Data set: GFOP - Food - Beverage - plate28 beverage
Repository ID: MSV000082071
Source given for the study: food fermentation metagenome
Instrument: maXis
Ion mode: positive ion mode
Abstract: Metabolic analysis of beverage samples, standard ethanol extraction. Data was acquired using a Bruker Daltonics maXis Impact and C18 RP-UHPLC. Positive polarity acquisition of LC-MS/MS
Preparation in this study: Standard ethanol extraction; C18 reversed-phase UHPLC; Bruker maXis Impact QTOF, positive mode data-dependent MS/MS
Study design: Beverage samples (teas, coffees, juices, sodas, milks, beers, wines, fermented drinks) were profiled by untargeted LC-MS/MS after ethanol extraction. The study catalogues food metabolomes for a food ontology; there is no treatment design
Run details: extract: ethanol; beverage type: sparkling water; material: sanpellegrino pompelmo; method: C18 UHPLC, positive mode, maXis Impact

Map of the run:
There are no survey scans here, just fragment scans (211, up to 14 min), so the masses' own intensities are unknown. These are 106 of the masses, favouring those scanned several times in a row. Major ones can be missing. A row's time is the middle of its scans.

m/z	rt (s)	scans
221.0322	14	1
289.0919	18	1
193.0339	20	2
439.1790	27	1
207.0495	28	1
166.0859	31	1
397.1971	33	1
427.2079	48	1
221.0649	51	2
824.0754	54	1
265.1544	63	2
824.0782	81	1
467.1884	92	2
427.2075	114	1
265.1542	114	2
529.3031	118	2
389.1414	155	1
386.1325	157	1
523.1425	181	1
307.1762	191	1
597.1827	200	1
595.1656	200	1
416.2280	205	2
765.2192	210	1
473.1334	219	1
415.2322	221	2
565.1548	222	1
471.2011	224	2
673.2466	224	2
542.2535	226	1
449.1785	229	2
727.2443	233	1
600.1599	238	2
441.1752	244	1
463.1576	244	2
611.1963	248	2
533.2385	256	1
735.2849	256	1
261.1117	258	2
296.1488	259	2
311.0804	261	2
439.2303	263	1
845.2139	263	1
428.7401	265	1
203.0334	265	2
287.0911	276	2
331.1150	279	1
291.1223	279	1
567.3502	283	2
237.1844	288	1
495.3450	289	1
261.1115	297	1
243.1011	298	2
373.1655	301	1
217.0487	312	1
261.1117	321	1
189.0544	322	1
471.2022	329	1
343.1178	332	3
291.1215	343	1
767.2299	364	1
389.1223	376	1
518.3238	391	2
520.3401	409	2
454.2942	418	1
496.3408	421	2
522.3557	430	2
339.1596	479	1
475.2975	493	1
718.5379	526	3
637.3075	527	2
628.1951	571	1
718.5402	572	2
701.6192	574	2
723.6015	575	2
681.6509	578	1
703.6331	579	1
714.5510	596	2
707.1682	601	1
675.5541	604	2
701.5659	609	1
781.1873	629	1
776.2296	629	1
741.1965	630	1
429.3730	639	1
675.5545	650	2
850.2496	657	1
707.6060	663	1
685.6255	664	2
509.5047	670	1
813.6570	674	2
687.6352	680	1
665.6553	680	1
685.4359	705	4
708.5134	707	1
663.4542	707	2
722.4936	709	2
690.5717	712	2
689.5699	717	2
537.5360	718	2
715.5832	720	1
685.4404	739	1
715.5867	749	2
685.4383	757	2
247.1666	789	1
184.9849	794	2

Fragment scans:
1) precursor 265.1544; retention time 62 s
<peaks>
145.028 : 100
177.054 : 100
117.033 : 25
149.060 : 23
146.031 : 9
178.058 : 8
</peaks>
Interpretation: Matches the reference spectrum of Feruloylputrescine. Formula C14H20N2O3, ion [M+H]+, structure COc1cc(C=CC(=O)NCCCCN)ccc1O. Class: Phenylpropanoids and polyketides > Cinnamic acids and derivatives.
Peak assignments: m/z 117.033 C8H5O+; m/z 145.028 C9H5O2+; m/z 149.060 C9H9O2+ from *C=Cc1ccc(O)c(OC)c1; m/z 177.054 C10H9O3+ feruloyl acylium

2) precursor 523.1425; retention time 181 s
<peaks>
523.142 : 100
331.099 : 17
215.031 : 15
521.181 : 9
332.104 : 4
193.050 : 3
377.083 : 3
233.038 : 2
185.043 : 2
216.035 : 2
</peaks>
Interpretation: [M+Na]+ of 6-methoxy-7-[3,4,5-trihydroxy-6-[(3,4,5-trihydroxy-6-methyloxan-2-yl)oxymethyl]oxan-2-yl]oxychromen-2-one (C22H28O13); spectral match. COc1cc2ccc(=O)oc2cc1OC1OC(COC2OC(C)C(O)C(O)C2O)C(O)C(O)C1O Isomers are not excluded. Belongs to Phenylpropanoids and polyketides / Coumarins and derivatives.
Peak assignments: m/z 185.043 C8H9O5+; m/z 215.031 C10H8NaO4+; m/z 331.099 C12H20NaO9+; m/z 377.083 C16H18NaO9+; m/z 523.142 C22H28NaO13+ precursor

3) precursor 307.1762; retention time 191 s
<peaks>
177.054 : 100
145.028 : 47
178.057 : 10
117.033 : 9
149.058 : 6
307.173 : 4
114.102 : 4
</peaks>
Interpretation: Level 3: C15H22N4O3 | [M+H]+ | Feruloyl agmatine or isomer | COc1cc(C=CC(=O)NCCCCN=C(N)N)ccc1O.
Peak assignments: m/z 114.102 C5H12N3+; m/z 117.033 C8H5O+; m/z 145.028 C9H5O2+; m/z 149.058 C9H9O2+; m/z 177.054 C10H9O3+; m/z 307.173 C15H23N4O3+ precursor

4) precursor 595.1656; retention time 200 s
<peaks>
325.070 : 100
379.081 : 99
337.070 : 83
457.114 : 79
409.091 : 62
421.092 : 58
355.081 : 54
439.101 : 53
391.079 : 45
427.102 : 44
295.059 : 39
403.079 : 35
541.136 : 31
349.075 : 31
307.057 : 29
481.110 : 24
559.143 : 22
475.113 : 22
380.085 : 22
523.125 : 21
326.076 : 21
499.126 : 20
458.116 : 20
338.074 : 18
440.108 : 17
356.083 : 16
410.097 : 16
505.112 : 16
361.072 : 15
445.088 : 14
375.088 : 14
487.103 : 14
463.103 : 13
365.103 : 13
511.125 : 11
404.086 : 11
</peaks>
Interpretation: [M+H]+ of Vicenin 2 (C27H30O15); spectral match. O=c1cc(-c2ccc(O)cc2)oc2c(C3OC(CO)C(O)C(O)C3O)c(O)c(C3OC(CO)C(O)C(O)C3O)c(O)c12 Ambiguous: 5,7-dihydroxy-3-(4-hydroxyphenyl)-6,8-bis[3,4,5-trihydroxy-6-(hydroxymethyl)oxan-2-yl]chromen-4-one (O=c1c(-c2ccc(O)cc2)coc2c(C3OC(CO)C(O)C(O)C3O)c(O)c(C3OC(CO)C(O)C(O)C3O)c(O)c12) fits too. Class: Phenylpropanoids and polyketides / Flavonoids.
Peak assignments: m/z 295.059 C17H11O5+; m/z 325.070 C18H13O6+; m/z 337.070 C19H13O6+; m/z 349.075 C13H17O11+; m/z 355.081 C19H15O7+; m/z 365.103 C21H17O6+; m/z 427.102 C22H19O9+; m/z 457.114 C23H21O10+; m/z 463.103 C25H19O9+; m/z 481.110 C25H21O10+; m/z 505.112 C27H21O10+; m/z 511.125 C26H23O11+; m/z 523.125 C27H23O11+; m/z 541.136 C27H25O12+ (3 H2O lost); m/z 559.143 C27H27O13+ (2 H2O lost)

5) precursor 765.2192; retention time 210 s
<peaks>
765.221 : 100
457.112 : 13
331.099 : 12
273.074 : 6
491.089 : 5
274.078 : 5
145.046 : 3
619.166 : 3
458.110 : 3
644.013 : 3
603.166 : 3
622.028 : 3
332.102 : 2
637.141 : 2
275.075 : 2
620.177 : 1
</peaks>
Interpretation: Tentatively CC1OC(OC2C(Oc3cc(O)c4c(c3)OC(c3ccc(OC5OC(CO)C(O)C(O)C5O)cc3)CC4=O)OC(CO)C(O)C2O)C(O)C(O)C1O or a related isomer (C33H42O19, [M+Na]+). Class: Flavonoids.
Peak assignments: m/z 145.046 C4H10NaO4+; m/z 273.074 C15H13O5+; m/z 331.099 C12H20NaO9+; m/z 491.089 C15H23O18+; m/z 603.166 C27H32NaO14+; m/z 619.166 C29H31O15+; m/z 637.141 C28H29O17+; m/z 765.221 C33H42NaO19+ precursor
Possible structures for C33H42O19 [M+Na]+ (probability): CC1OC(OC2C(Oc3cc(O)c4c(c3)OC(c3ccc(OC5OC(CO)C(O)C(O)C5O)cc3)CC4=O)OC(CO)C(O)C2O)C(O)C(O)C1O 0.07; CC1OC(OCC2OC(Oc3cc(O)c4c(c3)OC(c3ccc(OC5OC(CO)C(O)C(O)C5O)cc3)CC4=O)C(O)C(O)C2O)C(O)C(O)C1O 0.05; none of these 0.88

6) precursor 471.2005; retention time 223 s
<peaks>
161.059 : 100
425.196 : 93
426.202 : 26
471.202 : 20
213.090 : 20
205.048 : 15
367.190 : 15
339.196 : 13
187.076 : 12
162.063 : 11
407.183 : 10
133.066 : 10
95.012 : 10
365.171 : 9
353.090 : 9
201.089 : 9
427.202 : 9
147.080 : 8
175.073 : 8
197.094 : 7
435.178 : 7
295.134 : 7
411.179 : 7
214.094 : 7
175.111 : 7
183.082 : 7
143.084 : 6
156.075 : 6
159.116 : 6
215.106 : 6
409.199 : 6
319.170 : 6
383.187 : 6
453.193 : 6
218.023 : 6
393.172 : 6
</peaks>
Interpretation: Formula C26H30O8, ion [M+H]+. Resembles Limonin (C1CC2(C)C(c3ccoc3)OC(=O)C3OC32C2(C)C(=O)CC3C(C)(C)OC4CC(=O)OCC43C12) but not peak for peak; possibly an isomer.
Peak assignments: m/z 95.012 C5H3O2+; m/z 147.080 C10H11O+; m/z 161.059 C10H9O2+; m/z 201.089 C13H13O2+; m/z 205.048 C11H9O4+; m/z 213.090 C14H13O2+; m/z 215.106 C14H15O2+; m/z 319.170 C22H23O2+; m/z 339.196 C22H27O3+; m/z 367.190 C23H27O4+; m/z 407.183 C25H27O5+ (CH2O2 + H2O lost); m/z 409.199 C25H29O5+ (CH2O3 lost); m/z 411.179 C24H27O6+ (C2H4O2 lost); m/z 425.196 C25H29O6+ (CH2O2 lost); m/z 435.178 C26H27O6+ (2 H2O lost); m/z 471.202 C26H31O8+ precursor

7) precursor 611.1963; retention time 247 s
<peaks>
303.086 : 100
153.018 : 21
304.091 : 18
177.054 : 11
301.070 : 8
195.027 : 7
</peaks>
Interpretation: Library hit: Hesperidin; C28H34O15; [M+H]+; COc1ccc(C2CC(=O)c3c(O)cc(OC4OC(COC5OC(C)C(O)C(O)C5O)C(O)C(O)C4O)cc3O2)cc1O. Ambiguous: Neohesperidin (COc1ccc(C2CC(=O)c3c(O)cc(OC4OC(CO)C(O)C(O)C4OC4OC(C)C(O)C(O)C4O)cc3O2)cc1O) fits too.
Peak assignments: m/z 153.018 C7H5O4+; m/z 177.054 C10H9O3+; m/z 195.027 C9H7O5+; m/z 301.070 C16H13O6+; m/z 303.086 C16H15O6+

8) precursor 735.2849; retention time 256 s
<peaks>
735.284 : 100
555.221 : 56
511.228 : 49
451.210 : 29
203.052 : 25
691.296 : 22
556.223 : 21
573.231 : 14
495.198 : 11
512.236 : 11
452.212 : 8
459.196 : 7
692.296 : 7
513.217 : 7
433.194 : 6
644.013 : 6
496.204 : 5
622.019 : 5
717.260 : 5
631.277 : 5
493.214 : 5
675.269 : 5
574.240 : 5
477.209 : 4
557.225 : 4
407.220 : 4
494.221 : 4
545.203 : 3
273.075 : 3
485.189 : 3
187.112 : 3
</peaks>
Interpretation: Tentatively Nomilinic acid glycoside, CC(=O)OC(CC(=O)O)C1(C)C(C(C)(C)O)CC(=O)C2(C)C1CCC(C)(C(OC1OC(CO)C(O)C(O)C1O)c1ccoc1)C21OC1C(=O)O or a related isomer (C34H48O16, [M+Na]+).
Peak assignments: m/z 187.112 C13H15O+; m/z 203.052 C6H12NaO6+; m/z 273.075 C15H13O5+; m/z 459.196 C23H32NaO8+; m/z 495.198 C26H32NaO8+; m/z 513.217 C21H37O14+; m/z 555.221 C28H36NaO10+; m/z 631.277 C33H43O12+; m/z 735.284 C34H48NaO16+ precursor
Possible structures for C34H48O16 [M+Na]+ (probability): Nomilinic acid glycoside, CC(=O)OC(CC(=O)O)C1(C)C(C(C)(C)O)CC(=O)C2(C)C1CCC(C)(C(OC1OC(CO)C(O)C(O)C1O)c1ccoc1)C21OC1C(=O)O 0.15; none of these 0.85

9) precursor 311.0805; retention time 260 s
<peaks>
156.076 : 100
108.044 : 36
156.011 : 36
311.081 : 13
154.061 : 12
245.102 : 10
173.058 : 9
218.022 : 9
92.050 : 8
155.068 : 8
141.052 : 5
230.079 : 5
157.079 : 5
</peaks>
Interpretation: Likely Sulfadimethoxine, COc1cc(NS(=O)(=O)c2ccc(N)cc2)nc(OC)n1 (C12H14N4O4S, [M+H]+). Class: Benzene and substituted derivatives.
Peak assignments: m/z 92.050 C6H6N+ from *c1ccc(N)cc1; m/z 108.044 C6H6NO+; m/z 154.061 C6H8N3O2+ from *Nc1cc(OC)nc(OC)n1; m/z 156.011 C6H6NO2S+ from *S(=O)(=O)c1ccc(N)cc1; m/z 156.076 C6H10N3O2+ from *Nc1cc(OC)nc(OC)n1; m/z 218.022 C6H8N3O4S+ from *S(=O)(=O)Nc1cc(OC)nc(OC)n1; m/z 245.102 C12H13N4O2+ (H2O2S lost); m/z 311.081 C12H15N4O4S+ precursor
Possible structures for C12H14N4O4S [M+H]+ (probability): Sulfadimethoxine, COc1cc(NS(=O)(=O)c2ccc(N)cc2)nc(OC)n1 0.79; sulphamoprine, COc1cc(OC)nc(NS(=O)(=O)c2ccc(N)cc2)n1 0.09; Sulfadoxine, COc1ncnc(NS(=O)(=O)c2ccc(N)cc2)c1OC 0.05; none of these 0.07

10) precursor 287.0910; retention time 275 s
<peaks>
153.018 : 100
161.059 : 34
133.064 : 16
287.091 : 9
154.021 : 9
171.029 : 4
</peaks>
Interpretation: C16H14O5, seen as [M+H]+. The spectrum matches isosakuranetin, COc1ccc(C2CC(=O)c3c(O)cc(O)cc3O2)cc1 (MSI level 2).
Peak assignments: m/z 133.064 C9H9O+; m/z 153.018 C7H5O4+; m/z 161.059 C10H9O2+; m/z 287.091 C16H15O5+ precursor

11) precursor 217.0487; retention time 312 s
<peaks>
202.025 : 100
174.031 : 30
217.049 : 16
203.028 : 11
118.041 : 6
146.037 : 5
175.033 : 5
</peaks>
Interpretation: C12H8O4, seen as [M+H]+. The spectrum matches Bergapten, c1cc2c(OC)c3ccc(=O)oc3cc2o1 (MSI level 2). The spectrum does not separate it from Isobergaptene (COc1cc2occc2c2oc(=O)ccc12).
Peak assignments: m/z 174.031 C10H6O3+•; m/z 202.025 C11H6O4+•; m/z 217.049 C12H9O4+ precursor

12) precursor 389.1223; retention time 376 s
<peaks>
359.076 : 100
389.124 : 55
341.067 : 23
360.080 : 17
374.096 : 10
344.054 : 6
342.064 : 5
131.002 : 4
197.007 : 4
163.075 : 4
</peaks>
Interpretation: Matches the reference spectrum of 5-Demethylnobiletin. Formula C20H20O8, ion [M+H]+, structure COc1ccc(-c2cc(=O)c3c(O)c(OC)c(OC)c(OC)c3o2)cc1OC. Class: Phenylpropanoids and polyketides > Flavonoids.
Peak assignments: m/z 163.075 C10H11O2+; m/z 197.007 C8H5O6+; m/z 341.067 C18H13O7+; m/z 359.076 C18H15O8+ (C2H6 lost); m/z 374.096 C19H18O8+•; m/z 389.124 C20H21O8+ precursor

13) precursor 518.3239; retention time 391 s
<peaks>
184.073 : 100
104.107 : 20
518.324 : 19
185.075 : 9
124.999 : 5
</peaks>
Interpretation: Fragments are those of a lysophosphatidylcholine. Mass fits LPC 18:3, C26H48NO7P, as [M+H]+. The chain is known only by its carbons and double bonds.
Peak assignments: m/z 104.107 C5H14NO+; m/z 124.999 C2H6O4P+; m/z 184.073 C5H15NO4P+; m/z 518.324 C26H49NO7P+ precursor

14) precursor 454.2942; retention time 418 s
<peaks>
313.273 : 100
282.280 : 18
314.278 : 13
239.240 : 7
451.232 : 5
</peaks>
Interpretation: lysophosphatidylethanolamine; LPE 16:0; C21H44NO7P; [M+H]+.
Peak assignments: m/z 313.273 C19H37O3+

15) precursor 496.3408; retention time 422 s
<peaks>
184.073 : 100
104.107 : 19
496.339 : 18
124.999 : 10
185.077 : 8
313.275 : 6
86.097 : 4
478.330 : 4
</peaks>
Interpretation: [M+H]+ of LPC 16:0, C24H50NO7P (rule-based lipid annotation). Branching and the place of the chain on the backbone are not determined.
Peak assignments: m/z 86.097 C5H12N+; m/z 104.107 C5H14NO+; m/z 124.999 C2H6O4P+; m/z 184.073 C5H15NO4P+; m/z 478.330 C24H49NO6P+ (H2O lost); m/z 496.339 C24H51NO7P+ precursor

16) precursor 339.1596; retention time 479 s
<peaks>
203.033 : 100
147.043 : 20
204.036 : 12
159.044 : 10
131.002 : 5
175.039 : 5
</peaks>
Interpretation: Likely Bergamottin, CC(C)=CCCC(C)=CCOc1c2ccoc2cc2oc(=O)ccc12 (C21H22O4, [M+H]+).
Peak assignments: m/z 147.043 C9H7O2+; m/z 159.044 C10H7O2+; m/z 175.039 C10H7O3+; m/z 203.033 C11H7O4+ from *Oc1c2ccoc2cc2oc(=O)ccc12
Possible structures for C21H22O4 [M+H]+ (probability): Bergamottin, CC(C)=CCCC(C)=CCOc1c2ccoc2cc2oc(=O)ccc12 0.72; none of these 0.28

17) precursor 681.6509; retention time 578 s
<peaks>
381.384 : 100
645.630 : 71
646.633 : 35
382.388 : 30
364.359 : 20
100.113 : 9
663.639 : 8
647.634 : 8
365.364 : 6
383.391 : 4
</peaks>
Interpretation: Tentatively CCCCCCC(O)CCCCCCCCCCC(=O)NCCCCCCNC(=O)CCCCCCCCCCC(O)CCCCCC or a related isomer (C42H84N2O4, [M+H]+). Class: Fatty Acyls.
Peak assignments: m/z 100.113 C6H14N+; m/z 381.384 C24H49N2O+; m/z 645.630 C42H81N2O2+ (2 H2O lost); m/z 663.639 C42H83N2O3+ (H2O lost)

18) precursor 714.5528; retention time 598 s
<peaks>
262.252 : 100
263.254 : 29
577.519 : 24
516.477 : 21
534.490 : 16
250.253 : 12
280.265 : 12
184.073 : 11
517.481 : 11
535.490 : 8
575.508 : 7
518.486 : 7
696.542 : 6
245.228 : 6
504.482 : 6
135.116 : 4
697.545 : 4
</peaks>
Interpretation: A weak lead: HexCer 34:2;O3, C40H75NO9, [M+H]+.
Peak assignments: m/z 135.116 C10H15+; m/z 250.253 C17H32N+; m/z 262.252 C18H32N+; m/z 516.477 C34H62NO2+; m/z 517.481 C31H65O5+; m/z 534.490 C34H64NO3+; m/z 577.519 C37H69O4+; m/z 696.542 C40H74NO8+ (H2O lost)

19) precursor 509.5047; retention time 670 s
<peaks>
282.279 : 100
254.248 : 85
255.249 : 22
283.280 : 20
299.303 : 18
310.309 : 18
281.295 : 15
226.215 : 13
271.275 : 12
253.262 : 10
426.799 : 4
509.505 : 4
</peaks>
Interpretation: Tentatively N-[2-(tetradecanoylamino)ethyl]hexadecanamide, CCCCCCCCCCCCCCCC(=O)NCCNC(=O)CCCCCCCCCCCCC or a related isomer (C32H64N2O2, [M+H]+). Class: Fatty Acyls.
Peak assignments: m/z 226.215 C14H28NO+; m/z 253.262 C16H33N2+; m/z 254.248 C16H32NO+; m/z 271.275 C16H35N2O+; m/z 281.295 C18H37N2+; m/z 282.279 C18H36NO+; m/z 310.309 C20H40NO+; m/z 509.505 C32H65N2O2+ precursor

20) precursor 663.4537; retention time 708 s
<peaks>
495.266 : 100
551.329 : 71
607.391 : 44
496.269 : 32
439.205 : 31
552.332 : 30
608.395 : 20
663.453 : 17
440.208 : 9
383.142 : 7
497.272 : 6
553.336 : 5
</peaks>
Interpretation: Tris(2,4-di-tert-butylphenyl)phosphate, C42H63O4P, [M+H]+, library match (level 2). SMILES CC(C)(C)c1ccc(OP(=O)(Oc2ccc(C(C)(C)C)cc2C(C)(C)C)Oc2ccc(C(C)(C)C)cc2C(C)(C)C)c(C(C)(C)C)c1. Class: Organic acids and derivatives > Organic phosphoric acids and derivatives.
Peak assignments: m/z 383.142 C22H24O4P+; m/z 495.266 C30H40O4P+; m/z 551.329 C34H48O4P+; m/z 607.391 C38H56O4P+ (C4H8 lost); m/z 663.453 C42H64O4P+ precursor

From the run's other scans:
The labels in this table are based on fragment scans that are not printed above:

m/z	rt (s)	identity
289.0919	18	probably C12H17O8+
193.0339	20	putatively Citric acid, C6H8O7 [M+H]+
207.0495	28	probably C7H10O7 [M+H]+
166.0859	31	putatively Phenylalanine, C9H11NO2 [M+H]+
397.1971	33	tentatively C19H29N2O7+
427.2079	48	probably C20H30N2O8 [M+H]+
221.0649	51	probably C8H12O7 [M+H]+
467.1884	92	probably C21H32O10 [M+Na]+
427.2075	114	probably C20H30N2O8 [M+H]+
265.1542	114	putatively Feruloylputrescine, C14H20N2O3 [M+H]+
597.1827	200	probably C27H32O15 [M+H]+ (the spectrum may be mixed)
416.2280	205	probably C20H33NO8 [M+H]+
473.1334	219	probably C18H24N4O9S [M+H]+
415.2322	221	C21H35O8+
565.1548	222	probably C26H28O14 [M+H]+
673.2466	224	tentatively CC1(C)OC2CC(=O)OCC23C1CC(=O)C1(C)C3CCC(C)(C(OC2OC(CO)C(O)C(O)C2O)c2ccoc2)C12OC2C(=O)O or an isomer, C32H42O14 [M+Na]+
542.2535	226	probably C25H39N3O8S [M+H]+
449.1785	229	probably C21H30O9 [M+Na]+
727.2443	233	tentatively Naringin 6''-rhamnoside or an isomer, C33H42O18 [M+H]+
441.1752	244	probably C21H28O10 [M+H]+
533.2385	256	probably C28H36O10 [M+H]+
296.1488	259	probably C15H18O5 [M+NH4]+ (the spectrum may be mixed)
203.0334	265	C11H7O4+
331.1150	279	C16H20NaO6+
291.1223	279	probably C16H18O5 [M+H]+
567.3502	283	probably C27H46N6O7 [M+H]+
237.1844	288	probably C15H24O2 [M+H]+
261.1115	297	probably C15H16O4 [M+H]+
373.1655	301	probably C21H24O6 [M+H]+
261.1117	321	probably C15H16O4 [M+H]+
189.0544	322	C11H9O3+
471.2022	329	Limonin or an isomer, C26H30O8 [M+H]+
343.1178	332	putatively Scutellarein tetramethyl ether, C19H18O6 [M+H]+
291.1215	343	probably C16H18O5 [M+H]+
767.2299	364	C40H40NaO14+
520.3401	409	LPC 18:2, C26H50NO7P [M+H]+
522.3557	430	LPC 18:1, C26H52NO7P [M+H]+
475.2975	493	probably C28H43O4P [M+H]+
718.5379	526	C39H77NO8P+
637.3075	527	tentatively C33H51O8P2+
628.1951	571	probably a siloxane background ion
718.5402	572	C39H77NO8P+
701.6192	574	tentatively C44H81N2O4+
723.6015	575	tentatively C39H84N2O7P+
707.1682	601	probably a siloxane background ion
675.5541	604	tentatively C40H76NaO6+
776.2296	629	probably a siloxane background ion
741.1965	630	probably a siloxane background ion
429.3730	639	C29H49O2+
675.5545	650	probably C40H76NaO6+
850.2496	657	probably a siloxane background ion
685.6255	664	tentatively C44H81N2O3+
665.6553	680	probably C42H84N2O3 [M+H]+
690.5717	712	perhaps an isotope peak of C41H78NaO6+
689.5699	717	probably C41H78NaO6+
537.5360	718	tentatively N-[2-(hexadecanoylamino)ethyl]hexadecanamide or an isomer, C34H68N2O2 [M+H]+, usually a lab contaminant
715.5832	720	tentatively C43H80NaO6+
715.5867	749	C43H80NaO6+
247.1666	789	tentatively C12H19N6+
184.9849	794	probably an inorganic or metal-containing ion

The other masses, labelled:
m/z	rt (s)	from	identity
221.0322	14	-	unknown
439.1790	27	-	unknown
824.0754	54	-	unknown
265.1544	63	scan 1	putatively Feruloylputrescine, C14H20N2O3 [M+H]+
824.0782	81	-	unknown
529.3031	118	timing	probably [2M+H]+ of the molecule that gives 265.1542 (putatively Feruloylputrescine)
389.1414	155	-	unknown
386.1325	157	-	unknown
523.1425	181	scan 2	putatively 6-methoxy-7-[3,4,5-trihydroxy-6-[(3,4,5-trihydroxy-6-methyloxan-2-yl)oxymethyl]oxan-2-yl]oxychromen-2-one or an isomer, C22H28O13 [M+Na]+
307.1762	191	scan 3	tentatively Feruloyl agmatine or an isomer, C15H22N4O3 [M+H]+
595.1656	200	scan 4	putatively Vicenin 2 or an isomer, C27H30O15 [M+H]+
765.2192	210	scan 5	tentatively CC1OC(OC2C(Oc3cc(O)c4c(c3)OC(c3ccc(OC5OC(CO)C(O)C(O)C5O)cc3)CC4=O)OC(CO)C(O)C2O)C(O)C(O)C1O or an isomer, C33H42O19 [M+Na]+
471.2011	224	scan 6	tentatively Limonin or an isomer, C26H30O8 [M+H]+
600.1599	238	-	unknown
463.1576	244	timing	probably [M+Na]+ of the molecule that gives 441.1752 (C21H28O10)
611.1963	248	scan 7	putatively Hesperidin or an isomer, C28H34O15 [M+H]+
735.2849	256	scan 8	tentatively Nomilinic acid glycoside or an isomer, C34H48O16 [M+Na]+
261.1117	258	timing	probably [M+H-H2O]+ of the molecule that gives 296.1488 (C15H18O5)
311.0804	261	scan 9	likely Sulfadimethoxine, C12H14N4O4S [M+H]+, often an added standard
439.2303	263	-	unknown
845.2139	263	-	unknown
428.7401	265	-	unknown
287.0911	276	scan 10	putatively isosakuranetin, C16H14O5 [M+H]+
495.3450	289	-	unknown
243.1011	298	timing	probably [M+H-H2O]+ of the molecule that gives 261.1115 (C15H16O4)
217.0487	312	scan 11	putatively Bergapten or an isomer, C12H8O4 [M+H]+
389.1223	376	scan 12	putatively 5-Demethylnobiletin, C20H20O8 [M+H]+
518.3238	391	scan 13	LPC 18:3, C26H48NO7P [M+H]+
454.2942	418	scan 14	LPE 16:0, C21H44NO7P [M+H]+
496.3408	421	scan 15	LPC 16:0, C24H50NO7P [M+H]+
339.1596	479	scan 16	likely Bergamottin, C21H22O4 [M+H]+
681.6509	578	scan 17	tentatively CCCCCCC(O)CCCCCCCCCCC(=O)NCCCCCCNC(=O)CCCCCCCCCCC(O)CCCCCC or an isomer, C42H84N2O4 [M+H]+, usually a lab contaminant
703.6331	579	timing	probably [M+Na]+ of the molecule that gives 681.6509 (C42H84N2O4), usually a lab contaminant
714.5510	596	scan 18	tentatively HexCer 34:2;O3, C40H75NO9 [M+H]+
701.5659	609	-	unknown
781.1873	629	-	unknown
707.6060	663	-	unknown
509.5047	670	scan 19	tentatively N-[2-(tetradecanoylamino)ethyl]hexadecanamide or an isomer, C32H64N2O2 [M+H]+, usually a lab contaminant
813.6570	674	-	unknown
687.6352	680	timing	probably [M+Na]+ of the molecule that gives 665.6553 (C42H84N2O3)
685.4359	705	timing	probably [M+Na]+ of the molecule that gives 663.4542 (putatively Tris(2,4-di-tert-butylphenyl)phosphate), usually a lab contaminant
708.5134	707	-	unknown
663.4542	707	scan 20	putatively Tris(2,4-di-tert-butylphenyl)phosphate, C42H63O4P [M+H]+, usually a lab contaminant
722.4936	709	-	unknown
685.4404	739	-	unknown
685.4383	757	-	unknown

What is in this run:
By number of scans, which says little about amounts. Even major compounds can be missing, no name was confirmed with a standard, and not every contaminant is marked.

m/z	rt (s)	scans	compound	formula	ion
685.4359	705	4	putatively Tris(2,4-di-tert-butylphenyl)phosphate, usually a lab contaminant	C42H63O4P	probably [M+Na]+
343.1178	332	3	putatively Scutellarein tetramethyl ether	C19H18O6	[M+H]+
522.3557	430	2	LPC 18:1	C26H52NO7P	[M+H]+
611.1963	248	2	putatively Hesperidin or an isomer	C28H34O15	[M+H]+
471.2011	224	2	tentatively Limonin or an isomer	C26H30O8	[M+H]+
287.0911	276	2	putatively isosakuranetin	C16H14O5	[M+H]+
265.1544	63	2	putatively Feruloylputrescine	C14H20N2O3	[M+H]+
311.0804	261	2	likely Sulfadimethoxine, often an added standard	C12H14N4O4S	[M+H]+
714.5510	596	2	tentatively HexCer 34:2;O3	C40H75NO9	[M+H]+
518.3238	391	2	LPC 18:3	C26H48NO7P	[M+H]+
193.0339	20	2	putatively Citric acid	C6H8O7	[M+H]+
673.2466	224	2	tentatively CC1(C)OC2CC(=O)OCC23C1CC(=O)C1(C)C3CCC(C)(C(OC2OC(CO)C(O)C(O)C2O)c2ccoc2)C12OC2C(=O)O or an isomer	C32H42O14	[M+Na]+
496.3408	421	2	LPC 16:0	C24H50NO7P	[M+H]+
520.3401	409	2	LPC 18:2	C26H50NO7P	[M+H]+
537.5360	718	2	tentatively N-[2-(hexadecanoylamino)ethyl]hexadecanamide or an isomer, usually a lab contaminant	C34H68N2O2	[M+H]+
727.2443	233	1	tentatively Naringin 6''-rhamnoside or an isomer	C33H42O18	[M+H]+
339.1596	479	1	likely Bergamottin	C21H22O4	[M+H]+
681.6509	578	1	tentatively CCCCCCC(O)CCCCCCCCCCC(=O)NCCCCCCNC(=O)CCCCCCCCCCC(O)CCCCCC or an isomer, usually a lab contaminant	C42H84N2O4	[M+H]+
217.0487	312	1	putatively Bergapten or an isomer	C12H8O4	[M+H]+
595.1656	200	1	putatively Vicenin 2 or an isomer	C27H30O15	[M+H]+
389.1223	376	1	putatively 5-Demethylnobiletin	C20H20O8	[M+H]+
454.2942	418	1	LPE 16:0	C21H44NO7P	[M+H]+
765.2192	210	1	tentatively CC1OC(OC2C(Oc3cc(O)c4c(c3)OC(c3ccc(OC5OC(CO)C(O)C(O)C5O)cc3)CC4=O)OC(CO)C(O)C2O)C(O)C(O)C1O or an isomer	C33H42O19	[M+Na]+
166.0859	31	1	putatively Phenylalanine	C9H11NO2	[M+H]+
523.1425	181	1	putatively 6-methoxy-7-[3,4,5-trihydroxy-6-[(3,4,5-trihydroxy-6-methyloxan-2-yl)oxymethyl]oxan-2-yl]oxychromen-2-one or an isomer	C22H28O13	[M+Na]+
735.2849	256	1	tentatively Nomilinic acid glycoside or an isomer	C34H48O16	[M+Na]+
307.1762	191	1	tentatively Feruloyl agmatine or an isomer	C15H22N4O3	[M+H]+
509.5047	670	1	tentatively N-[2-(tetradecanoylamino)ethyl]hexadecanamide or an isomer, usually a lab contaminant	C32H64N2O2	[M+H]+